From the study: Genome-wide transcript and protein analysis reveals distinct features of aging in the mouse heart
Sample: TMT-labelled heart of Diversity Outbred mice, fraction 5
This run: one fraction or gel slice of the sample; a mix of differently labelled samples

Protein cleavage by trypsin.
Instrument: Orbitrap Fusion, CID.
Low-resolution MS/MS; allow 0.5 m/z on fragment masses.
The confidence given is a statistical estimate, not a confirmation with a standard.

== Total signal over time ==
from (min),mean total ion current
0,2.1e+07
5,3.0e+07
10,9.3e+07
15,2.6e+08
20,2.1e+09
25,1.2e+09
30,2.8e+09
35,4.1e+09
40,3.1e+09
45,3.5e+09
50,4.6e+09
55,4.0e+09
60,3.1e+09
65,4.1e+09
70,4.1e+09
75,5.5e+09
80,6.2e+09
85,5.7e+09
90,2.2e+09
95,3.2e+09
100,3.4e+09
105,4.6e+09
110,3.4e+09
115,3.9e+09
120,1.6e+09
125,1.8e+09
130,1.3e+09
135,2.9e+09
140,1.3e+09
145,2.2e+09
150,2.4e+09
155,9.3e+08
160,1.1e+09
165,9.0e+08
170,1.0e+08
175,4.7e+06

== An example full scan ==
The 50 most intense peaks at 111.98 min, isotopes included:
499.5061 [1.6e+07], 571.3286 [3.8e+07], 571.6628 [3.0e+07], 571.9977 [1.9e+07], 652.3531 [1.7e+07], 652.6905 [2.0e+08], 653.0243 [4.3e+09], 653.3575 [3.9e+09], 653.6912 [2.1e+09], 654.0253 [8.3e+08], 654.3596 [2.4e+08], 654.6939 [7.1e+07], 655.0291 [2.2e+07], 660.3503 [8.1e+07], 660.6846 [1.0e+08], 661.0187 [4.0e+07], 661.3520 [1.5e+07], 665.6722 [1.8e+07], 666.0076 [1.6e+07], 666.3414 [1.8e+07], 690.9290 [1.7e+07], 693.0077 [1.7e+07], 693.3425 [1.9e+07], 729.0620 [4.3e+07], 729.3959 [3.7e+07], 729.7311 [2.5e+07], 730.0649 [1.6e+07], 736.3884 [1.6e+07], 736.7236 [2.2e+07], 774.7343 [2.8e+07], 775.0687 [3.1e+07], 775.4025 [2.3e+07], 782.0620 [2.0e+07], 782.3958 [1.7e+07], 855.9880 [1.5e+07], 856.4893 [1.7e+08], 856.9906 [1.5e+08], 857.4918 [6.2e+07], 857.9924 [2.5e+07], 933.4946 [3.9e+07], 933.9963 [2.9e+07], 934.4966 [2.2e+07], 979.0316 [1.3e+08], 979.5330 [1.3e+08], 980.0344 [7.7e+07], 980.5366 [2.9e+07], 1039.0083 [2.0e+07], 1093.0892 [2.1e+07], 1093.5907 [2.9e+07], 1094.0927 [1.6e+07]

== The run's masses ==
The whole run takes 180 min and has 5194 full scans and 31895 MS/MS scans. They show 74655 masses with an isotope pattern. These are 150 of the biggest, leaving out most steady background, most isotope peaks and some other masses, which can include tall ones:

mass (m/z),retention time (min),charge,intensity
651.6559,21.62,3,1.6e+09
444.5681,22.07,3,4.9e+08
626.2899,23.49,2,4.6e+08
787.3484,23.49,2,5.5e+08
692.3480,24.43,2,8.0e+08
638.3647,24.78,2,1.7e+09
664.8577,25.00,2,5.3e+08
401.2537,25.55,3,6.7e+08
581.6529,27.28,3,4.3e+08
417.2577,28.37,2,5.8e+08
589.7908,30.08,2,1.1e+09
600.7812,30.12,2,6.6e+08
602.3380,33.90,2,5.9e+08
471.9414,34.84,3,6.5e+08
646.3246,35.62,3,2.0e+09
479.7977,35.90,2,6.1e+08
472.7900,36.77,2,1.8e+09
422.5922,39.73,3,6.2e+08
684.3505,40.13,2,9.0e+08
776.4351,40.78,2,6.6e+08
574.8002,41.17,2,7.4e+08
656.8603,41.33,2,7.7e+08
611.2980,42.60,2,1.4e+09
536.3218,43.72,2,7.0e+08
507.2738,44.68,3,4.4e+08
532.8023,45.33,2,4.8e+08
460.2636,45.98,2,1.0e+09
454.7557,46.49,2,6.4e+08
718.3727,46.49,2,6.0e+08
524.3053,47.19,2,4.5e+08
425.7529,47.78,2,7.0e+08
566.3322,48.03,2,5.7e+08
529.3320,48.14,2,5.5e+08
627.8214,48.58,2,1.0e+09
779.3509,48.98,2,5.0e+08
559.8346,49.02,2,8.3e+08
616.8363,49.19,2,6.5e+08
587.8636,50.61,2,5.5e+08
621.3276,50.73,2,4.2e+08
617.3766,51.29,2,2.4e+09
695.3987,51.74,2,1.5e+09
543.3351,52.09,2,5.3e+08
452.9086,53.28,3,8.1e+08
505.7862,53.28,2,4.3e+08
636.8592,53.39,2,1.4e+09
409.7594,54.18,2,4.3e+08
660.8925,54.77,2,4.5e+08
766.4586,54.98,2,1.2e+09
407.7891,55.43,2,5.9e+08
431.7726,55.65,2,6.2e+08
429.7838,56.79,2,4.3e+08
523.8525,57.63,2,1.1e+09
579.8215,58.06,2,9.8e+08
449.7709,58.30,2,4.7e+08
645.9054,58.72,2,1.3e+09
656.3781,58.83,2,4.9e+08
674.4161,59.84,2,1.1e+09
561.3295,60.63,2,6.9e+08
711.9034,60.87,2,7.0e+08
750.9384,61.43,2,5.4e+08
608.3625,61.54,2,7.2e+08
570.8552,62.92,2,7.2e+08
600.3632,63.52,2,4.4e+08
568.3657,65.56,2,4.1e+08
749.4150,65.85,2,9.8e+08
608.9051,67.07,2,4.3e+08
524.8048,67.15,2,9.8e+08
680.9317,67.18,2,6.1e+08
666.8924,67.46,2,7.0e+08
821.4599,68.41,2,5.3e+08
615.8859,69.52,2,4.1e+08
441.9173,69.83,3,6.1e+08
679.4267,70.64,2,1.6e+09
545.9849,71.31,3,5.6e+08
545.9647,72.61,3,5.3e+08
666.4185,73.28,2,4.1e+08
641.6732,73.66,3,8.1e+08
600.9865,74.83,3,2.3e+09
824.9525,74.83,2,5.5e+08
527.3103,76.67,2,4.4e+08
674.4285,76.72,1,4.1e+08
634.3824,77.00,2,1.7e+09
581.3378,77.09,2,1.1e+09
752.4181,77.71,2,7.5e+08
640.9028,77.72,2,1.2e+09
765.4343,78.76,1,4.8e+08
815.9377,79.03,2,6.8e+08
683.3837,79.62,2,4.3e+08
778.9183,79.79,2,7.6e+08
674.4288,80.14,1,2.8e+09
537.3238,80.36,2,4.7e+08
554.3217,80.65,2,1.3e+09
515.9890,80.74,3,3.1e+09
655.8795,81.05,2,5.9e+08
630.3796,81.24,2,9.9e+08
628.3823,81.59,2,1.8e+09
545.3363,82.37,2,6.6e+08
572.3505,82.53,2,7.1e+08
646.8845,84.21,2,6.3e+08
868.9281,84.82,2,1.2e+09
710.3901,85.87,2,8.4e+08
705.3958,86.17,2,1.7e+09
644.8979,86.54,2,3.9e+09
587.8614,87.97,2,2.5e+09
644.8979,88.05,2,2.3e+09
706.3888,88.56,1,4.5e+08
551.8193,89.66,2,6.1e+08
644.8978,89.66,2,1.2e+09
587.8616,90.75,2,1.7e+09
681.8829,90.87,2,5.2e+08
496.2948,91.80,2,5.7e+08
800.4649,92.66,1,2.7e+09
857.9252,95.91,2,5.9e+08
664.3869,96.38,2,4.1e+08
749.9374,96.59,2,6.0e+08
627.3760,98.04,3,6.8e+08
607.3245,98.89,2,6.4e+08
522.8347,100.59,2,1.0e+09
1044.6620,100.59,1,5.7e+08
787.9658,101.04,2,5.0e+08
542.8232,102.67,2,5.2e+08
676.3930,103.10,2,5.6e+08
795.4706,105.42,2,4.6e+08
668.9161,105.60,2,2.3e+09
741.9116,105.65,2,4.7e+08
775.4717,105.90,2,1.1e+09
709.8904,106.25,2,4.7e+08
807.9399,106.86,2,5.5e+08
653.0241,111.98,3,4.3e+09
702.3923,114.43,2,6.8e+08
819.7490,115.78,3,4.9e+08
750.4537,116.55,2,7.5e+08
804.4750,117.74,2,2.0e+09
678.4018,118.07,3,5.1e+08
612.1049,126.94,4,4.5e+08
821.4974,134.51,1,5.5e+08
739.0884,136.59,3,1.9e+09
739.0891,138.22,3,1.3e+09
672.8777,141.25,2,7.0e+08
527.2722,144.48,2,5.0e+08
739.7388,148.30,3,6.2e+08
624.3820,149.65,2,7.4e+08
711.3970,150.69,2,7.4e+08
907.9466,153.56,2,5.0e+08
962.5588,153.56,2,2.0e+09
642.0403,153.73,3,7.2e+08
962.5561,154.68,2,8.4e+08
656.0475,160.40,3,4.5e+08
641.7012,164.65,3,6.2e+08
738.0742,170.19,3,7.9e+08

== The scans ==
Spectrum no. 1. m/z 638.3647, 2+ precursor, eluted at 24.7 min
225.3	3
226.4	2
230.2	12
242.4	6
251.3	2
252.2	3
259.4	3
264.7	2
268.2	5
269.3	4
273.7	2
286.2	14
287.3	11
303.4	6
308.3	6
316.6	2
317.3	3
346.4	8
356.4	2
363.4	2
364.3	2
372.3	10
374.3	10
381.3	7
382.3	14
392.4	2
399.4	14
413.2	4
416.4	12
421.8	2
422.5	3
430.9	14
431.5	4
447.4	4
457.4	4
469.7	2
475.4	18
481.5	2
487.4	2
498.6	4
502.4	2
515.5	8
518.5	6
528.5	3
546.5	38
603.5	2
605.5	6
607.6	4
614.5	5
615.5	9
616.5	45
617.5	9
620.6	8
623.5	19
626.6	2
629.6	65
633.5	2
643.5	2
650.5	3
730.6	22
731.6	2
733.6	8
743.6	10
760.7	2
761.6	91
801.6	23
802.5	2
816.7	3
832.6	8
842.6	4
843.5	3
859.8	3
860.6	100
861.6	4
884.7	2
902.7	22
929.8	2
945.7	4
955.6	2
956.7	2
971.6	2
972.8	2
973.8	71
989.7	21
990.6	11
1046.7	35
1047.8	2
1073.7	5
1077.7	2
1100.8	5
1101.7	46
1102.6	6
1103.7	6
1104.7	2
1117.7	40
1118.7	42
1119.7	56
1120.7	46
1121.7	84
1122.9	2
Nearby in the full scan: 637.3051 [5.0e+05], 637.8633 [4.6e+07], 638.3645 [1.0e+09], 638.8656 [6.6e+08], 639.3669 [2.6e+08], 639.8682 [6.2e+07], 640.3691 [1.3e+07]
Sequence: [TMT6plex]-GSTASQVLQR (prob. 99%)
Peak identities:
b7	860.6
b6	761.6
b8	973.8
parent-18(2+)	629.6
b9	1101.7
b4	546.5
y7	801.6
y8	902.7
y6	730.6
y9	989.7
b3	475.4
y3-17	399.4
y2-17	286.2
y3	416.4
b1	287.3
y9 iso1	990.6
b6-18	743.6
b2	374.3
b5-18	615.5
a2	346.4
a7	832.6
y4	515.5
a6	733.6
a5	605.5
a4	518.5
b9 iso1	1102.6
y2	303.4
a9	1073.7
a3	447.4
b3-18	457.4
b7-18	842.6
b7 iso1	861.6
a8	945.7
b4-18	528.5
a1	259.4
y9-18	971.6
y5	643.5
b8-18	955.6
y5-17	626.6
b5	633.5
y6 iso1	731.6
y7 iso1	802.5
y9-18 iso1	972.8

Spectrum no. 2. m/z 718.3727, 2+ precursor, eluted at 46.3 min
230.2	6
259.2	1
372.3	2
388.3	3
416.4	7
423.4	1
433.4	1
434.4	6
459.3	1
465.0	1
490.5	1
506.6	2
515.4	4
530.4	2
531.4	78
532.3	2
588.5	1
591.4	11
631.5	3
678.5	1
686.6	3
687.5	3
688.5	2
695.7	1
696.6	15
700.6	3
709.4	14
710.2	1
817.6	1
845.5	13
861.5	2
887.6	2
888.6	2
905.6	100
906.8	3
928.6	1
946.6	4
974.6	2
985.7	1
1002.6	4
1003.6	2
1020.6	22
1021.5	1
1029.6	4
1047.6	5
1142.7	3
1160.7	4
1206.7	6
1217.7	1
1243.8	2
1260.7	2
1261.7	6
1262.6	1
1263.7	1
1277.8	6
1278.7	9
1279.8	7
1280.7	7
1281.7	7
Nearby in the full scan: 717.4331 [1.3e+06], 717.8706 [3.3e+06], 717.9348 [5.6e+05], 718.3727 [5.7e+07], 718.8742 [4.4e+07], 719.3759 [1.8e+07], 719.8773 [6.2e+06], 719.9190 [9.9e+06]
Sequence: [TMT6plex]-WN[Deamidated]GQETTLTR (prob. 99%)
Peak identities:
y8	905.6
b2	531.4
y9	1020.6
parent-18(2+)	709.4
b5	845.5
y5	591.4
b1	416.4
b9	1261.7
b7	1047.6
b7-18	1029.6
b8	1160.7
y9-18	1002.6
b6	946.6
b8-18	1142.7
a1	388.3
y8-18	887.6
b9-18	1243.8
b2 iso1	532.3
y9 iso1	1021.5
b9 iso1	1262.6

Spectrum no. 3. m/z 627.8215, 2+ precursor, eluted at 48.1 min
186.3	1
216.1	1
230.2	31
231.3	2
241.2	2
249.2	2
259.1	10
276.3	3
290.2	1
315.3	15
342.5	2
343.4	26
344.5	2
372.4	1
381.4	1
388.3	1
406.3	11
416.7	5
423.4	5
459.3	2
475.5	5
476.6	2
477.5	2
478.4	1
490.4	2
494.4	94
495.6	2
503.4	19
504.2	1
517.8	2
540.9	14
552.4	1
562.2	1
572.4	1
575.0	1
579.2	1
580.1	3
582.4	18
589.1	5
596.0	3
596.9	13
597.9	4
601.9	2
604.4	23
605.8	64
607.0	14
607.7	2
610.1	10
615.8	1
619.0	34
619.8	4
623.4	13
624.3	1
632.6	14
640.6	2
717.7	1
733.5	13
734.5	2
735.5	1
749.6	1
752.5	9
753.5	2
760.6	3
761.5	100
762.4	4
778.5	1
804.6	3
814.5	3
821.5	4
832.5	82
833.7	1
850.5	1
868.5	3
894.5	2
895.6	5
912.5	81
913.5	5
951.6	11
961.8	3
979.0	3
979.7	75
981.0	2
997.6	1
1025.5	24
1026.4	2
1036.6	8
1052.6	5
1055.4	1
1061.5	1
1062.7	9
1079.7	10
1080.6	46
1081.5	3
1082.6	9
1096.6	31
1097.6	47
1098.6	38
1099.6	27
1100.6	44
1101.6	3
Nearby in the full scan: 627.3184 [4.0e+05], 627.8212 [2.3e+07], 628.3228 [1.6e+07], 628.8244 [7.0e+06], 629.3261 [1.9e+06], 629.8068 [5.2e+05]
Sequence: [TMT6plex]-IC[Carbamidomethyl]EEAFTR (prob. 99%)
Peak identities:
b4	761.5
y4	494.4
b5	832.5
y7	912.5
b6	979.7
b7	1080.6
parent-18(2+)	619.0
b1	343.4
a3	604.4
b2	503.4
a1	315.3
b3	632.6
y5	623.4
a6	951.6
y3-17	406.3
b7-18	1062.7
y6	752.5
y3	423.4
a2	475.5
a7	1052.6
y7 iso1	913.5
b4 iso1	762.4
y2	276.3
a5	804.6
b5-18	814.5
b7 iso1	1081.5
y6 iso1	753.5
b5 iso1	833.7
y5 iso1	624.3

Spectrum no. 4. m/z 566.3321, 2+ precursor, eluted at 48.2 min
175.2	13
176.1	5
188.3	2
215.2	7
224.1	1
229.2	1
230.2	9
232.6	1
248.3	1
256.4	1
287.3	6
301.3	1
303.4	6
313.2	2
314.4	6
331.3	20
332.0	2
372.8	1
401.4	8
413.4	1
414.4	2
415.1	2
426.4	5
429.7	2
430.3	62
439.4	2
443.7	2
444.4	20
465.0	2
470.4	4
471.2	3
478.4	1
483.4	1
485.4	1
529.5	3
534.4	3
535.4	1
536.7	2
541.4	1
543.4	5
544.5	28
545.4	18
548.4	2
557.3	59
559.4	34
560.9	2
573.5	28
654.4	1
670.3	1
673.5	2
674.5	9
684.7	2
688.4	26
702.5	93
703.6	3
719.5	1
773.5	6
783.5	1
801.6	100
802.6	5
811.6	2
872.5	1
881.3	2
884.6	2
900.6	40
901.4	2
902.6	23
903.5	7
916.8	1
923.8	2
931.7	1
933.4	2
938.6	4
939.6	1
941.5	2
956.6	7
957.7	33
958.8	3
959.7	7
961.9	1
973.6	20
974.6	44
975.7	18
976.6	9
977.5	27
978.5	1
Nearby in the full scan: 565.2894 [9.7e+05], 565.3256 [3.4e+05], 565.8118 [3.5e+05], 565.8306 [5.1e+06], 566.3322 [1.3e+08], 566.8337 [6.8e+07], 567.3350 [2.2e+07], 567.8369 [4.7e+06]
Sequence: [TMT6plex]-TIEEVVGR (prob. 99%)
Peak identities:
y7	801.6
b4	702.5
y4	430.3
parent-18(2+)	557.3
b6	900.6
y5	559.4
b7	957.7
b3	573.5
y6	688.4
b2	444.4
y3 or b1	331.3
y1	175.2
a4	674.5
y2-17	215.2
y3-17	314.4
a1	303.4
a5	773.5
b2-18	426.4
y7 iso1	802.6
b4 iso1	703.6
b7 iso1	958.8
b6 iso1	901.4

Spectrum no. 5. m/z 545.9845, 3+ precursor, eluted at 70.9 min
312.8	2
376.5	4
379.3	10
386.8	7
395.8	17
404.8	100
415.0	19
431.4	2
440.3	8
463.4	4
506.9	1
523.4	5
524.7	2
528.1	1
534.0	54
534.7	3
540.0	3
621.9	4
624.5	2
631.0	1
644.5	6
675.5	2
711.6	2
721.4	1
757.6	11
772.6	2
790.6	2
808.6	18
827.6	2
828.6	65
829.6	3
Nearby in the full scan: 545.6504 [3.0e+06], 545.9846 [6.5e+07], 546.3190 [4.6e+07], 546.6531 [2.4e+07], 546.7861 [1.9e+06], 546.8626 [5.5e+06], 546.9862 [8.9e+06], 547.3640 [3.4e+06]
Sequence: [TMT6plex]-EITALAPSTM[Oxidation]K[TMT6plex] (prob. 99%)
Peak identities:
y5(2+)	404.8
b6	828.6
b6(2+)	415.0
y5	808.6
y5-18(2+)	395.8
b5	757.6
b5(2+)	379.3
y6(2+)	440.3
b4	644.5
y2	523.4
y1	376.5
b10-18(2+)	621.9
b7(2+)	463.4
b6 iso1	829.6
parent-18(3+)	540.0
y3(2+)	312.8
y3	624.5

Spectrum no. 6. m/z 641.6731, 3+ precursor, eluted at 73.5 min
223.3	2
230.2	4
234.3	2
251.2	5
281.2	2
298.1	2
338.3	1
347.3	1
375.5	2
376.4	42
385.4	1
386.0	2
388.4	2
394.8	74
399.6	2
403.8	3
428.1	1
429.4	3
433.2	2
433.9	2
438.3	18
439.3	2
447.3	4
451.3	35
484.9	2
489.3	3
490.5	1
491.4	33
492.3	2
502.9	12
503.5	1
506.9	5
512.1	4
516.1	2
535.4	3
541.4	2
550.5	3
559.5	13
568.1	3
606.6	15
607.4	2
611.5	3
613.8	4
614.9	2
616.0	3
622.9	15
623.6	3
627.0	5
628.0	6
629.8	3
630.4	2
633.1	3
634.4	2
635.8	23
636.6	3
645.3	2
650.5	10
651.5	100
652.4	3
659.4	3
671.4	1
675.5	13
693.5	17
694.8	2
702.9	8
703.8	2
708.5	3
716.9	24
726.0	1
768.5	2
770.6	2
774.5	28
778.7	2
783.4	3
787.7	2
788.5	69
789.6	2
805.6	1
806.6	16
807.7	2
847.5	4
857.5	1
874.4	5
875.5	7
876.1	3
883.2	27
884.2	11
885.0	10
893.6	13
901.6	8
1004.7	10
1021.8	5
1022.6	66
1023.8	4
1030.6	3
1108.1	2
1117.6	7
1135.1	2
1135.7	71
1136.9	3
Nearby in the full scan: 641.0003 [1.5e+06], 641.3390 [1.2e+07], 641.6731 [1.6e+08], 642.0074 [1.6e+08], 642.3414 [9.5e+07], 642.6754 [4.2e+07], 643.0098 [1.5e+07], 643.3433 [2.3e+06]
Sequence: [TMT6plex]-GTFASLSELHC[Carbamidomethyl]DK[TMT6plex] (prob. 99%)
Peak identities:
y3	651.5
y4(2+) or b6-18(2+)	394.8
b9	1135.7
y4	788.5
b8	1022.6
y1	376.4
y5(2+)	451.3
y2	491.4
b12(2+)	774.5
b11(2+)	716.9
parent-18(3+)	635.8
b7-18(2+)	438.3
b5	693.5
b6	806.6
b4	606.6
y7(2+) or b9-18(2+)	559.5
b5-18	675.5
b7	893.6
b8-18(2+)	502.9
y9-18(2+)	650.5
b8-18	1004.7
y5	901.6
y7	1117.6
b3	535.4
y9(2+)	659.4
y6	1030.6
y8(2+)	616.0
y3 iso1	652.4
y3-17	634.4
y11(2+)	768.5
y6(2+)	516.1
y2 iso1	492.3
y4 iso1	789.6
b4 iso1	607.4
b6 iso1	807.7

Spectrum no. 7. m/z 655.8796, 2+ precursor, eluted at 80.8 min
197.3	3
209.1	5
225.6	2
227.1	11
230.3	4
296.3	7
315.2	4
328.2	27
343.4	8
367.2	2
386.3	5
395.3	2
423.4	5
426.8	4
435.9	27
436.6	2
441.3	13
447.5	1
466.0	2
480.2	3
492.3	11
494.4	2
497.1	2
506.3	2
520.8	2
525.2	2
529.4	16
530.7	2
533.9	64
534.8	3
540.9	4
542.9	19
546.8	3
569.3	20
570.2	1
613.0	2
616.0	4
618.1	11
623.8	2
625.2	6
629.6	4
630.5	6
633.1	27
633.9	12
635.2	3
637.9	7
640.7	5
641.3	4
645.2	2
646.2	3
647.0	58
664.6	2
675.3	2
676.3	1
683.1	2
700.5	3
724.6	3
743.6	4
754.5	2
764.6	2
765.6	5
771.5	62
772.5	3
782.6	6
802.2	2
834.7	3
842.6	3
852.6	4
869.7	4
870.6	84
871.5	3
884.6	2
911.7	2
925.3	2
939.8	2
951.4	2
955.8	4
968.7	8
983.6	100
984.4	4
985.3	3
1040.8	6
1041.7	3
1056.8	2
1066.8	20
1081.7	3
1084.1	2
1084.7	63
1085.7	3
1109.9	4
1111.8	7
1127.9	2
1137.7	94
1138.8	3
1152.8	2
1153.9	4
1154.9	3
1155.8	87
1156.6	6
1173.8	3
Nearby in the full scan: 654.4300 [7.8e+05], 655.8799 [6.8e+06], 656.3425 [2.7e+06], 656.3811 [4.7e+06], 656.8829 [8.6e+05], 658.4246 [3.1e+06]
Sequence: [TMT6plex]-IGEEIVITAH (prob. 99%)
Peak identities:
b7	983.6
b9-18	1137.7
b9	1155.8
b6	870.6
b8	1084.7
b5	771.5
parent-18(2+)	647.0
y3	328.2
b8-18	1066.8
b3	529.4
y4	441.3
y2	227.1
y9	968.7
b1	343.4
a4	630.5
y7	782.6
b9 iso1	1156.6
y4-18	423.4
y2-18	209.1
b6-18	852.6
a6	842.6
b9-18 iso1	1138.8
b5 iso1	772.5
b8 iso1	1085.7
b6 iso1	871.5

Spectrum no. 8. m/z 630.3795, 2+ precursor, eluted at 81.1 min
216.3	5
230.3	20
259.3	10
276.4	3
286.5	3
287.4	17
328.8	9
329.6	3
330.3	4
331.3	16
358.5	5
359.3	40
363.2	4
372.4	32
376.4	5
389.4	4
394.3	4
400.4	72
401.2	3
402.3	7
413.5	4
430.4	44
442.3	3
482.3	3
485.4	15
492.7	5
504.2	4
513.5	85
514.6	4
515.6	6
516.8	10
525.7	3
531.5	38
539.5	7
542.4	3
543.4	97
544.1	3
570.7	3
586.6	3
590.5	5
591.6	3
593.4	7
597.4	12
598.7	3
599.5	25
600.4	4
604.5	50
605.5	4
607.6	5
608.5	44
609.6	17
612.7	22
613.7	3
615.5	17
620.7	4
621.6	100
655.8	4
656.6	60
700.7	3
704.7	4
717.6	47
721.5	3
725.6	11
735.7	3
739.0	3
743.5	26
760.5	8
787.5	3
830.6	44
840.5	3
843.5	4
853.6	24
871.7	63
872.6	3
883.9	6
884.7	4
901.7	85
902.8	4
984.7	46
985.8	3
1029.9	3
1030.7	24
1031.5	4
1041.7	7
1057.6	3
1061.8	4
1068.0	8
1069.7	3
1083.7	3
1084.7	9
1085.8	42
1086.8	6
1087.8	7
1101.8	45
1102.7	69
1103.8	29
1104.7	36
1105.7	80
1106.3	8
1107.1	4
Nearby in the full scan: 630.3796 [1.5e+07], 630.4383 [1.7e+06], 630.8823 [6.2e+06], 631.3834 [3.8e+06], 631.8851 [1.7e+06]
Sequence: [TMT6plex]-EALISQLTR (prob. 99%)
Peak identities:
parent-18(2+)	621.6
b3	543.4
y8	901.7
b6	871.7
b4	656.6
y5	604.5
y6	717.6
b7	984.7
b2	430.4
y7	830.6
b8	1085.8
b1	359.3
b5	743.5
b6-18	853.6
a1	331.3
b5-18	725.6
y2-17 or y4(2+)	259.3
a2	402.3
b8 iso1	1086.8
y3	389.4
y5 iso1	605.5
y8 iso1	902.8
y2	276.4
b7 iso1	985.8
b6 iso1	872.6

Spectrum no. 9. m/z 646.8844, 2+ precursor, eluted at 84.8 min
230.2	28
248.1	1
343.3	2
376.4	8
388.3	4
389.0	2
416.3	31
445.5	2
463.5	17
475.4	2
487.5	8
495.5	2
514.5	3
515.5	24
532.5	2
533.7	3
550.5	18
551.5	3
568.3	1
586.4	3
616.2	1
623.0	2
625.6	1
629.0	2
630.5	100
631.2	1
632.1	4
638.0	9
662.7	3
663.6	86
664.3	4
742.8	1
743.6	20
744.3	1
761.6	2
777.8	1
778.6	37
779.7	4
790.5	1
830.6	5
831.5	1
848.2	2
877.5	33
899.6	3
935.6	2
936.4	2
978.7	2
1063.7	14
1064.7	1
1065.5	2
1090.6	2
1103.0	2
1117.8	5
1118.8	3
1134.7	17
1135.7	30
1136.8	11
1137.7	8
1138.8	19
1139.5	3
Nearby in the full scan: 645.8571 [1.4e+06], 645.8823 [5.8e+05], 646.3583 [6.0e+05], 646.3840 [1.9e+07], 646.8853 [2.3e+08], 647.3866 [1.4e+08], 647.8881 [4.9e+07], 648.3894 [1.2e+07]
Sequence: [TMT6plex]-WVDLSSK[TMT6plex] (prob. 99%)
Peak identities:
b3	630.5
y4	663.6
y5	778.6
y6	877.5
b1	416.3
b2	515.5
b4	743.6
y3	550.5
y2	463.5
parent-18(2+)	638.0
a2	487.5
y1	376.4
b5	830.6
y5 iso1	779.7
a1	388.3
y3 iso1	551.5
b6-18	899.6
y5-17	761.6
b5 iso1	831.5

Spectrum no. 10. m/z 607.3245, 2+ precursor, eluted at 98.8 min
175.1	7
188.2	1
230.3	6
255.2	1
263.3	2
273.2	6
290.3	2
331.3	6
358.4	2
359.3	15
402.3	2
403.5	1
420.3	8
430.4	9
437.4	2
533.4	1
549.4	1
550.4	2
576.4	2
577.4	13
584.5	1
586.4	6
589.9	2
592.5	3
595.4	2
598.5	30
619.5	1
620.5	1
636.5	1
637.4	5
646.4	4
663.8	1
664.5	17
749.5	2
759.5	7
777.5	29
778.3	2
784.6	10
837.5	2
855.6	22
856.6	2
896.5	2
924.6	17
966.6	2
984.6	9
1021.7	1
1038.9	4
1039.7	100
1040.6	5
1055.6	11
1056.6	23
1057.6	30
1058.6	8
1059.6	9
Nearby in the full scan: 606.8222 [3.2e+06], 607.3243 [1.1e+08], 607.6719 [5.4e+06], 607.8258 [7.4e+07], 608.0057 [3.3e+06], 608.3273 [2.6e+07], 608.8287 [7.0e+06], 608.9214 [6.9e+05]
Sequence: [TMT6plex]-EAFSLFDR (prob. 99%)
Peak identities:
b7	1039.7
parent-18(2+)	598.5
b5	777.5
y7	855.6
b4	664.5
b6	924.6
b1	359.3
b3	577.4
y6	784.6
b2	430.4
y3-17	420.3
b5-18	759.5
y1	175.1
a1	331.3
y2-17	273.2
y5	637.4
b7 iso1	1040.6
b4-18	646.4
a2	402.3
y2	290.3
y4	550.4
a5	749.5
y7 iso1	856.6

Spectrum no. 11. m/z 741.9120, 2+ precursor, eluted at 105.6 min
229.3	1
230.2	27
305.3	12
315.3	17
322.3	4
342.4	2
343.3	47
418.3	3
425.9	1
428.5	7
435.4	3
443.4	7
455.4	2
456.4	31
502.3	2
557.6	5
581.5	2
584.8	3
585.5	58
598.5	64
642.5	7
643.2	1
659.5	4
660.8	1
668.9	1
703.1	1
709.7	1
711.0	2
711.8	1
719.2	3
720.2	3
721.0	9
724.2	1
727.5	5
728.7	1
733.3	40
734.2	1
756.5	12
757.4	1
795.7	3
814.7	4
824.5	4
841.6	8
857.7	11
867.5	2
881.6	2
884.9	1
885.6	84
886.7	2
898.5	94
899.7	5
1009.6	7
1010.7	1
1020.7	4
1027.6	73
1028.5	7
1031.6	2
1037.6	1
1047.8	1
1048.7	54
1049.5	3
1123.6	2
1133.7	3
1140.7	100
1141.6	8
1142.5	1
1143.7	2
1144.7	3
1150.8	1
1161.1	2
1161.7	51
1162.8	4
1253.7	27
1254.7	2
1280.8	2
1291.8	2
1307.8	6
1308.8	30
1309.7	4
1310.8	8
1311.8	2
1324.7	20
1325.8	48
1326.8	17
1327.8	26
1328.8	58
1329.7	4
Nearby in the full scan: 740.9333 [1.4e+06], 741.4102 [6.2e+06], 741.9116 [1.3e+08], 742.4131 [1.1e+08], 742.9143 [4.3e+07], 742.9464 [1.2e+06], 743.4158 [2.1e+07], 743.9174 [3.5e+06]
Sequence: [TMT6plex]-LIEGNEYIFR (prob. 50%); or [TMT6plex]-LLEGNEYIFR (prob. 50%)
These differ only by I and L, which have the same mass.
Peak identities, assuming the first:
y9	1140.7
y7	898.5
b6	885.6
y8	1027.6
y4	598.5
b3	585.5
b7	1048.7
b8	1161.7
b1	343.3
parent-18(2+)	733.3
b2	456.4
b9	1308.8
a1	315.3
b5	756.5
y2-17	305.3
a6	857.7
y6	841.6
y9 iso1	1141.6
y8 iso1	1028.5
a2	428.5
b4	642.5
y8-18	1009.6
y5	727.5
a3	557.6
y7 iso1	899.7
y6-17	824.5
b9 iso1	1309.7
a7	1020.7
y2	322.3
b8 iso1	1162.8
b7 iso1	1049.5
y3	435.4
y3-17	418.3
b8-17	1144.7
a8	1133.7
y4-17	581.5
a9	1280.8
b6 iso1	886.7
y5 iso1	728.7
b5 iso1	757.4

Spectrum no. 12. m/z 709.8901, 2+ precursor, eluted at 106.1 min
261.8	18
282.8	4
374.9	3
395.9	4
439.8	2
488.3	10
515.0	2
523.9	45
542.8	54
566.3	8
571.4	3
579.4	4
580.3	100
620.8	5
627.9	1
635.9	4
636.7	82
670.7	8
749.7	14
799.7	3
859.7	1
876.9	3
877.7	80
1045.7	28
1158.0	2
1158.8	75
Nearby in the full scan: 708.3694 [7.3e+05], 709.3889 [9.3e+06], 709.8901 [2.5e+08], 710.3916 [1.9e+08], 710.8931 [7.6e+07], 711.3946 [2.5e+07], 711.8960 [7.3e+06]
Sequence: [TMT6plex]-NYLEQPAILE (prob. 99%)
Peak identities:
b5	877.7
b8	1158.8
y5	542.8
b7	1045.7
b4	749.7
y6	670.7
b3	620.8
y7	799.7
b5-18	859.7

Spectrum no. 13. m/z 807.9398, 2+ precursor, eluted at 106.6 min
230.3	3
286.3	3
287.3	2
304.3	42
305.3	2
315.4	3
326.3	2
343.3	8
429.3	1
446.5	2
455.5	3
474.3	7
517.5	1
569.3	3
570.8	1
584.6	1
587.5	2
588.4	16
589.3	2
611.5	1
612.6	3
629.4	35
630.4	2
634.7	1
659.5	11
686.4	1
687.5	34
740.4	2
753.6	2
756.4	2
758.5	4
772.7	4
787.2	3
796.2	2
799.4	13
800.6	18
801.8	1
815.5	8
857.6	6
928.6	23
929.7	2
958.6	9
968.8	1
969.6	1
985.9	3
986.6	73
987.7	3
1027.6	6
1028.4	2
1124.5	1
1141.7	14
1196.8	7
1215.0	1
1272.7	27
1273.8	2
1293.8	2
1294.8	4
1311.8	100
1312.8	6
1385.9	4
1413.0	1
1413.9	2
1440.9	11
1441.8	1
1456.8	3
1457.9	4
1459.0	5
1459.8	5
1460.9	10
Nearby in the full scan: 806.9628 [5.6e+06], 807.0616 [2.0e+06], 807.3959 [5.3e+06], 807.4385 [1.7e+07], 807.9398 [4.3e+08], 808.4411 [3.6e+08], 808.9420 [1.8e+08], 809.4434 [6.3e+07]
Sequence: [TMT6plex]-IMNVIGEPIDER (prob. 99%)
Peak identities:
b10	1311.8
b7	986.6
y2	304.3
y5	629.4
b4	687.5
y11	1272.7
y8	928.6
b5	800.6
b3	588.4
y10	1141.7
a4	659.5
b11	1440.9
a7	958.6
y7	815.5
b1	343.3
b9	1196.8
b2	474.3
b10 iso1	1312.8
b6	857.6
y9	1027.6
a5	772.7
b10-17	1294.8
y6	758.5
a1	315.4
b7 iso1	987.7
y2-18	286.3
y11 iso1	1273.8
y5 iso1	630.4
b3 iso1	589.3
y8 iso1	929.7
b10-18	1293.8
y9 iso1	1028.4
b11 iso1	1441.8
b5 iso1	801.8

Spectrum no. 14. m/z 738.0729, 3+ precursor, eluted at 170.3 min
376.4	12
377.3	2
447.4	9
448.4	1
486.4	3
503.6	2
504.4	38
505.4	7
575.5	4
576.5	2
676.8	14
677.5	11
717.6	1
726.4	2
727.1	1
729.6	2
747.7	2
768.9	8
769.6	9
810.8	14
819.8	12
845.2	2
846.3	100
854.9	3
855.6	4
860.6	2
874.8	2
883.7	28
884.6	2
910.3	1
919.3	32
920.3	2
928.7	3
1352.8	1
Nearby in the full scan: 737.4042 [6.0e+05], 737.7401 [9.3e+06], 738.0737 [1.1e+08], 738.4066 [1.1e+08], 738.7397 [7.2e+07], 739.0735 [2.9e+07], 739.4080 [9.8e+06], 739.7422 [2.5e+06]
Sequence: [TMT6plex]-DINQEVYNFLATAGAK[TMT6plex] (prob. 99%)
Peak identities:
b13-18(2+)	846.3
y3	504.4
b15(2+)	919.3
b14(2+)	883.7
b9(2+)	676.8
b12-18(2+)	810.8
b12(2+)	819.8
y1	376.4
y2	447.4
b11(2+)	768.9
y3 iso1	505.4
y4	575.5
b13(2+)	854.9
y3-18	486.4
b6	928.7
b14-18(2+)	874.8
y4 iso1	576.5
y1 iso1	377.3
y7	860.6
y2 iso1	448.4
b9	1352.8

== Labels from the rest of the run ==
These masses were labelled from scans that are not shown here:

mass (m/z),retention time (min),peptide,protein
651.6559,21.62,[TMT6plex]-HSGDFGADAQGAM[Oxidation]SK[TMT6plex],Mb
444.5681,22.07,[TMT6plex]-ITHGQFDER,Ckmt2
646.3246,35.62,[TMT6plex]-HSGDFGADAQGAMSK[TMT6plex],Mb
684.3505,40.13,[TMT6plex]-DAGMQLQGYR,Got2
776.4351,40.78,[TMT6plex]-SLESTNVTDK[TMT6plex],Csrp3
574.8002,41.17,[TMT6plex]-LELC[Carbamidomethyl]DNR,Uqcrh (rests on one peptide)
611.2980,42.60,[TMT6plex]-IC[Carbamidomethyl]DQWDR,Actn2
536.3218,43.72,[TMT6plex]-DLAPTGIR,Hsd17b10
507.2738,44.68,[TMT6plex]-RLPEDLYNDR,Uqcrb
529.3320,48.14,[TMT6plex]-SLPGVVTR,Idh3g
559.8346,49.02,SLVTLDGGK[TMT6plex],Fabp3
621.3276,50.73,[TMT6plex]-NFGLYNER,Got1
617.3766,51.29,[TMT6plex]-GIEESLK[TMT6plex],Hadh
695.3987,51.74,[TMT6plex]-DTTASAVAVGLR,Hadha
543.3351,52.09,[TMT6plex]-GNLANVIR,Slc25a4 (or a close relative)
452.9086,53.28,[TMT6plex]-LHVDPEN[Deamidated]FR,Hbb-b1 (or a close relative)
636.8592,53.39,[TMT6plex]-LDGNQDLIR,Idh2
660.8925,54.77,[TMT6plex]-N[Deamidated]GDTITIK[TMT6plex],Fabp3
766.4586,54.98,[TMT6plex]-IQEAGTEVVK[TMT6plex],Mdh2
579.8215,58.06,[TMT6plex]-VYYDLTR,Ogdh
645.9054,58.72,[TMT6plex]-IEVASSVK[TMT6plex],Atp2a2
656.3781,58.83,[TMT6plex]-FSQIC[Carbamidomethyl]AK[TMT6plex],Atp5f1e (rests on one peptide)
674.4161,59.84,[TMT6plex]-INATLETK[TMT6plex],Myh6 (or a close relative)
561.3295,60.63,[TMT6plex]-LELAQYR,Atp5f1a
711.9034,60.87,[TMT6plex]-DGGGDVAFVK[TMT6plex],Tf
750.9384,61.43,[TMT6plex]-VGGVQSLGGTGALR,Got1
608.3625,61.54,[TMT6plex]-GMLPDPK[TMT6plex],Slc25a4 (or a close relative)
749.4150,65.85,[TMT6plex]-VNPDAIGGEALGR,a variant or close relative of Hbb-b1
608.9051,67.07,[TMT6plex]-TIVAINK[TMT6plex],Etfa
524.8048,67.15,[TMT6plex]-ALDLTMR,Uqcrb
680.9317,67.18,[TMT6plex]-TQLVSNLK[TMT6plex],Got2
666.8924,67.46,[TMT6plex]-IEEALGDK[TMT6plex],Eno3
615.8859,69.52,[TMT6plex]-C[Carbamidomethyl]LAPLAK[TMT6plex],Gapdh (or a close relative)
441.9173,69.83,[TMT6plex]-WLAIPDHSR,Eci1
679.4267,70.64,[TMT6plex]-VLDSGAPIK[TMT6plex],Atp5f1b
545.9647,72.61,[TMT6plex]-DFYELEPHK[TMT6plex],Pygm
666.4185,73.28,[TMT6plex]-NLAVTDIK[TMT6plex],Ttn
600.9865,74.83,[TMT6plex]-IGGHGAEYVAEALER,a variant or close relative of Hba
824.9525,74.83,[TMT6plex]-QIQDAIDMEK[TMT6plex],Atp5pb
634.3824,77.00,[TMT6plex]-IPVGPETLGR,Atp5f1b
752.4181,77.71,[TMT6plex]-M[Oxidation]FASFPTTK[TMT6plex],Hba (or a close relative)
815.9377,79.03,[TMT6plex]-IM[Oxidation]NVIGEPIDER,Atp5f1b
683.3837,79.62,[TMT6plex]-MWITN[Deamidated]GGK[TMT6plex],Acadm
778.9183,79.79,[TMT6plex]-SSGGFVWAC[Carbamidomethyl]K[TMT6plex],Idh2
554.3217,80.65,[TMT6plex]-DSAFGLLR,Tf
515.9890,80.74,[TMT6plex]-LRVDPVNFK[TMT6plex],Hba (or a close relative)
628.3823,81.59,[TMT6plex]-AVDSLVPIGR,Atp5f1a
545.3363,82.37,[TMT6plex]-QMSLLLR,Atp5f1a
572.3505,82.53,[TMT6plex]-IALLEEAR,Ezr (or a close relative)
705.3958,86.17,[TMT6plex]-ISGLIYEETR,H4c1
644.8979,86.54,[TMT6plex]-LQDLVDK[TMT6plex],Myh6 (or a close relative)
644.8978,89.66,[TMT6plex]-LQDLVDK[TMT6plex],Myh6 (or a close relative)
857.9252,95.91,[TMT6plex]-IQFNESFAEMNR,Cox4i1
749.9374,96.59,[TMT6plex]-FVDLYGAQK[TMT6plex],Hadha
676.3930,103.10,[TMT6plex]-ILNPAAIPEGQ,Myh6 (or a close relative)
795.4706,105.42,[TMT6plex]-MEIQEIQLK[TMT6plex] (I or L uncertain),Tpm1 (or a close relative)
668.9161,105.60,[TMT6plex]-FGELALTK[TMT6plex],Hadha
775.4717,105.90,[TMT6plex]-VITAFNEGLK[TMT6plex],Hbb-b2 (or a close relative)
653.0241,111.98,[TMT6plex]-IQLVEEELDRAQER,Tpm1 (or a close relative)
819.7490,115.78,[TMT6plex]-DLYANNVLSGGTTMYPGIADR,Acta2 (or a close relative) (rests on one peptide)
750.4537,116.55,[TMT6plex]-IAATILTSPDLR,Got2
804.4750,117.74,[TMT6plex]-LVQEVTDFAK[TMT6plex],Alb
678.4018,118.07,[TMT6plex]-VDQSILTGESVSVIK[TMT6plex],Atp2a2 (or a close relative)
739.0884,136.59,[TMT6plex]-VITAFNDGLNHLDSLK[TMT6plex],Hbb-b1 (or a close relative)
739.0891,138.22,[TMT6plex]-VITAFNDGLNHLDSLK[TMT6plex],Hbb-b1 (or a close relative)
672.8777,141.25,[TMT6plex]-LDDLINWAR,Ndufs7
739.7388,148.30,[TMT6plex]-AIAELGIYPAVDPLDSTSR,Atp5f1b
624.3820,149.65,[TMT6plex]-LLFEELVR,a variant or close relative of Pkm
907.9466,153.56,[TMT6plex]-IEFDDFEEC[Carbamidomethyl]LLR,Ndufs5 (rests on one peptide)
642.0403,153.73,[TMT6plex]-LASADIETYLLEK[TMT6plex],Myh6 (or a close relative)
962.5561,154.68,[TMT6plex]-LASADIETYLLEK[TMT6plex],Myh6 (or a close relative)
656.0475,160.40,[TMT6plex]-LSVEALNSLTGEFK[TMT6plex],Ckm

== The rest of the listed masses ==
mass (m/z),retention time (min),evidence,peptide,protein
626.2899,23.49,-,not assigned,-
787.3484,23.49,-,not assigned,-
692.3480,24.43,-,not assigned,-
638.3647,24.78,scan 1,[TMT6plex]-GSTASQVLQR,Slc25a3
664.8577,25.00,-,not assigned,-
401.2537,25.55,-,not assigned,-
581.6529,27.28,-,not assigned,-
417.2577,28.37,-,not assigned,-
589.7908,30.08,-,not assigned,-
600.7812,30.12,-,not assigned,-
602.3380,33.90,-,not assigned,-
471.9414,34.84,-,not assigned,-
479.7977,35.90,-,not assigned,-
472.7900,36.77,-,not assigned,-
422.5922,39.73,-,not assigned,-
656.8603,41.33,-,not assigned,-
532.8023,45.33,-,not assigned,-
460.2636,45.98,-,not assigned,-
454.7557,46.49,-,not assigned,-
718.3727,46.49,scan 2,[TMT6plex]-WN[Deamidated]GQETTLTR,Fabp3
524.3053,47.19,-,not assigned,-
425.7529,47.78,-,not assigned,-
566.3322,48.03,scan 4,[TMT6plex]-TIEEVVGR,Aldh2
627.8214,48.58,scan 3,[TMT6plex]-IC[Carbamidomethyl]EEAFTR,Ogdh
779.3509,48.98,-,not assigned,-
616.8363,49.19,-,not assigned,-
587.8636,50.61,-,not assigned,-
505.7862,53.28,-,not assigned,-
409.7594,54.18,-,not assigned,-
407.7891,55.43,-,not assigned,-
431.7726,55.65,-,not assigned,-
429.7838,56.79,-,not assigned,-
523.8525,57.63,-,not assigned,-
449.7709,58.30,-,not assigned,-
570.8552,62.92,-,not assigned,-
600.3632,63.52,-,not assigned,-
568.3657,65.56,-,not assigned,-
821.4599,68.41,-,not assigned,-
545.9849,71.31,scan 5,[TMT6plex]-EITALAPSTM[Oxidation]K[TMT6plex],Acta1 (or a close relative)
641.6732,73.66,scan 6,[TMT6plex]-GTFASLSELHC[Carbamidomethyl]DK[TMT6plex],Hbb-b1 (or a close relative)
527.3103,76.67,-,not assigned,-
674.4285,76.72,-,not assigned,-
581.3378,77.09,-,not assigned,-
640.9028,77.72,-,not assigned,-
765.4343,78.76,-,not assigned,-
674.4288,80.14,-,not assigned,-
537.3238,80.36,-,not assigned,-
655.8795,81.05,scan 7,[TMT6plex]-IGEEIVITAH,Acot13
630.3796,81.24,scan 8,[TMT6plex]-EALISQLTR,Myh6 (or a close relative)
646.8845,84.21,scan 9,[TMT6plex]-WVDLSSK[TMT6plex],Mybpc3
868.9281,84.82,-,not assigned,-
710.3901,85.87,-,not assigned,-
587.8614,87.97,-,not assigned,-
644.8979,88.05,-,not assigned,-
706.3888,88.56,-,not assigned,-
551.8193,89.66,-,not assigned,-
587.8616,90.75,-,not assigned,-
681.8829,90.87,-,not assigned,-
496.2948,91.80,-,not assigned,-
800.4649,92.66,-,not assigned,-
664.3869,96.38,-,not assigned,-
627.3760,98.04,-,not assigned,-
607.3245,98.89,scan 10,[TMT6plex]-EAFSLFDR,Myl4
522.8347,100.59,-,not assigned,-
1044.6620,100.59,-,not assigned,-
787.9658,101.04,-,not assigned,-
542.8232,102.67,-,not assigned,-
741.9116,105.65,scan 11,[TMT6plex]-LIEGNEYIFR (I or L uncertain),Ttn
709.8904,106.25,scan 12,[TMT6plex]-NYLEQPAILE,a variant or close relative of Atp2a2
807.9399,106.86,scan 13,[TMT6plex]-IMNVIGEPIDER,Atp5f1b
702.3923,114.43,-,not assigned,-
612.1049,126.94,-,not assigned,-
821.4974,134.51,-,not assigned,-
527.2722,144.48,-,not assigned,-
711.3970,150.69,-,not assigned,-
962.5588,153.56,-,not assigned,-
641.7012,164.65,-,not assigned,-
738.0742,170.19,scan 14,[TMT6plex]-DINQEVYNFLATAGAK[TMT6plex],Aco2

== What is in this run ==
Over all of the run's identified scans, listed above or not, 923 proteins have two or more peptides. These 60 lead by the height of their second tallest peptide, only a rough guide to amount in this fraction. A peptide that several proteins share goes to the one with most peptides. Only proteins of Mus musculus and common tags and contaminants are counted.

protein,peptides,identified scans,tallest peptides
"Hemoglobin subunit alpha (Hba, P01942)",9,38,3.1e+09 2.3e+09 7.5e+08
"ATP synthase F(1) complex catalytic subunit beta, mitochondrial (Atp5f1b, P56480)",24,80,1.7e+09 1.6e+09 6.8e+08
"Trifunctional enzyme subunit alpha, mitochondrial (Hadha, Q8BMS1)",24,92,2.3e+09 1.5e+09 6.0e+08
"Myosin-6 (Myh6, Q02566)",94,221,3.9e+09 1.1e+09 9.9e+08
"Hemoglobin subunit beta-1 (Hbb-b1, P02088)",20,104,1.9e+09 9.8e+08 8.1e+08
"2-oxoglutarate dehydrogenase complex component E1 (Ogdh, Q60597)",18,35,1.0e+09 9.8e+08 1.7e+08
"ATP synthase F(1) complex subunit alpha, mitochondrial (Atp5f1a, Q03265)",27,67,1.8e+09 9.7e+08 6.9e+08
"Isocitrate dehydrogenase [NADP], mitochondrial (Idh2, P54071)",21,77,1.4e+09 7.6e+08 1.8e+08
"Aspartate aminotransferase, mitochondrial (Got2, P05202)",14,38,9.0e+08 7.5e+08 6.1e+08
"Serotransferrin (Tf, Q921I1)",8,9,1.3e+09 7.0e+08 4.7e+07
"Fatty acid-binding protein, heart (Fabp3, P11404)",8,16,8.3e+08 6.0e+08 4.5e+08
"ADP/ATP translocase 1 (Slc25a4, P48962)",20,30,7.2e+08 5.3e+08 3.0e+08
"Sarcoplasmic/endoplasmic reticulum calcium ATPase 2 (Atp2a2, O55143)",27,59,1.3e+09 5.1e+08 4.7e+08
"Solute carrier family 25 member 3 (Slc25a3, Q8VEM8)",11,22,1.7e+09 4.9e+08 7.9e+07
"Tropomyosin alpha-1 chain (Tpm1, P58771)",9,58,4.3e+09 4.6e+08 2.1e+08
"Cytochrome b-c1 complex subunit 7 (Uqcrb, Q9D855)",5,13,9.8e+08 4.4e+08 9.8e+07
"Aspartate aminotransferase, cytoplasmic (Got1, P05201)",12,16,5.4e+08 4.2e+08 3.8e+08
"Titin (Ttn, A2ASS6)",272,377,4.7e+08 4.1e+08 3.5e+08
"Glyceraldehyde-3-phosphate dehydrogenase (Gapdh, P16858)",20,62,1.1e+09 4.1e+08 3.1e+08
"Malate dehydrogenase, mitochondrial (Mdh2, P08249)",12,23,1.2e+09 4.0e+08 2.0e+08
"Fructose-bisphosphate aldolase A (Aldoa, P05064)",13,45,3.7e+08 3.6e+08 1.7e+08
"Natriuretic peptides A (Nppa, P05125)",3,5,3.5e+08 3.5e+08 1.7e+07
"Aconitate hydratase, mitochondrial (Aco2, Q99KI0)",22,44,7.9e+08 3.3e+08 1.4e+08
"Desmin (Des, P31001)",19,27,3.2e+08 3.2e+08 2.8e+08
"Myosin-binding protein C, cardiac-type (Mybpc3, O70468)",14,25,6.3e+08 3.2e+08 2.9e+08
"Medium-chain specific acyl-CoA dehydrogenase, mitochondrial (Acadm, P45952)",10,23,4.3e+08 3.2e+08 3.2e+08
"ATP synthase peripheral stalk subunit OSCP, mitochondrial (Atp5po, Q9DB20)",8,15,3.6e+08 3.2e+08 5.7e+07
"Fibrinogen alpha chain (Fga, E9PV24)",5,7,4.0e+08 3.2e+08 6.5e+07
"60 kDa heat shock protein, mitochondrial (Hspd1, P63038)",4,5,5.5e+08 3.2e+08 5.1e+06
"Creatine kinase S-type, mitochondrial (Ckmt2, Q6P8J7)",16,28,4.9e+08 3.0e+08 1.7e+08
"NADH-ubiquinone oxidoreductase 75 kDa subunit, mitochondrial (Ndufs1, Q91VD9)",13,17,3.1e+08 3.0e+08 6.4e+07
"Cytochrome b-c1 complex subunit 2, mitochondrial (Uqcrc2, Q9DB77)",11,12,3.4e+08 3.0e+08 1.9e+08
"Pyruvate dehydrogenase E1 component subunit beta, mitochondrial (Pdhb, Q9D051)",7,10,3.3e+08 2.9e+08 7.8e+07
"Glycogen phosphorylase, muscle form (Pygm, Q9WUB3)",16,21,5.3e+08 2.8e+08 2.4e+08
"Troponin I, cardiac muscle (Tnni3, P48787)",6,16,3.5e+08 2.8e+08 2.4e+08
"Pyruvate dehydrogenase E1 component subunit alpha, somatic form, mitochondrial (Pdha1, P35486)",3,4,4.0e+08 2.5e+08 1.6e+07
"L-lactate dehydrogenase B chain (Ldhb, P16125)",9,35,3.0e+08 2.3e+08 1.9e+08
"Cytochrome c oxidase subunit 4 isoform 1, mitochondrial (Cox4i1, P19783)",6,31,5.9e+08 2.3e+08 3.6e+07
"Long-chain-fatty-acid--CoA ligase 1 (Acsl1, P41216)",10,23,2.5e+08 2.2e+08 1.9e+08
"Carnitine O-palmitoyltransferase 1, muscle isoform (Cpt1b, Q924X2)",10,13,2.8e+08 2.0e+08 1.9e+08
"Malate dehydrogenase, cytoplasmic (Mdh1, P14152)",7,12,3.4e+08 1.9e+08 1.0e+07
"LIM domain-binding protein 3 (Ldb3, Q9JKS4)",12,26,1.9e+08 1.8e+08 1.1e+08
"Elongation factor Tu, mitochondrial (Tufm, Q8BFR5)",6,20,2.2e+08 1.8e+08 8.7e+07
"NADH dehydrogenase [ubiquinone] iron-sulfur protein 2, mitochondrial (Ndufs2, Q91WD5)",7,16,4.8e+08 1.8e+08 1.1e+08
"Succinate dehydrogenase [ubiquinone] flavoprotein subunit, mitochondrial (Sdha, Q8K2B3)",11,15,2.4e+08 1.8e+08 2.2e+07
"Electron transfer flavoprotein subunit alpha, mitochondrial (Etfa, Q99LC5)",12,18,4.3e+08 1.7e+08 3.8e+07
"Isoform 2 of Sarcalumenin (Srl, Q7TQ48-1)",12,18,2.2e+08 1.7e+08 9.5e+07
"Collagen alpha-2(VI) chain (Col6a2, Q02788)",3,3,2.2e+08 1.7e+08 4.4e+06
"Creatine kinase M-type (Ckm, P07310)",9,22,4.5e+08 1.6e+08 9.0e+07
"Methylmalonate-semialdehyde/malonate-semialdehyde dehydrogenase [acylating], mitochondrial (Aldh6a1, Q9EQ20)",12,19,2.5e+08 1.5e+08 1.2e+08
"Aldehyde dehydrogenase, mitochondrial (Aldh2, P47738)",2,2,5.7e+08 1.5e+08
"Actin, alpha skeletal muscle (Acta1, P68134)",21,37,5.6e+08 1.4e+08 1.4e+08
"Myomesin 2 (Myom2, Q14BI5)",15,35,1.4e+08 1.4e+08 6.1e+07
"MICOS complex subunit Mic26 (Apoo, Q9DCZ4)",3,3,1.8e+08 1.4e+08 3.4e+06
"Plectin (Plec, Q9QXS1)",29,31,1.9e+08 1.3e+08 1.2e+08
"Pregnancy zone protein (Pzp, Q61838)",15,20,2.9e+08 1.3e+08 8.5e+07
"Phosphoglucomutase-1 (Pgm1, Q9D0F9)",7,14,3.4e+08 1.3e+08 6.6e+07
"Heat shock protein HSP 90-beta (Hsp90ab1, P11499)",7,15,1.7e+08 1.2e+08 4.1e+07
"Beta-enolase (Eno3, P21550)",11,13,7.0e+08 1.2e+08 4.6e+07
"Serine protease inhibitor A3M (Serpina3m, Q03734)",6,10,1.5e+08 1.2e+08 7.0e+07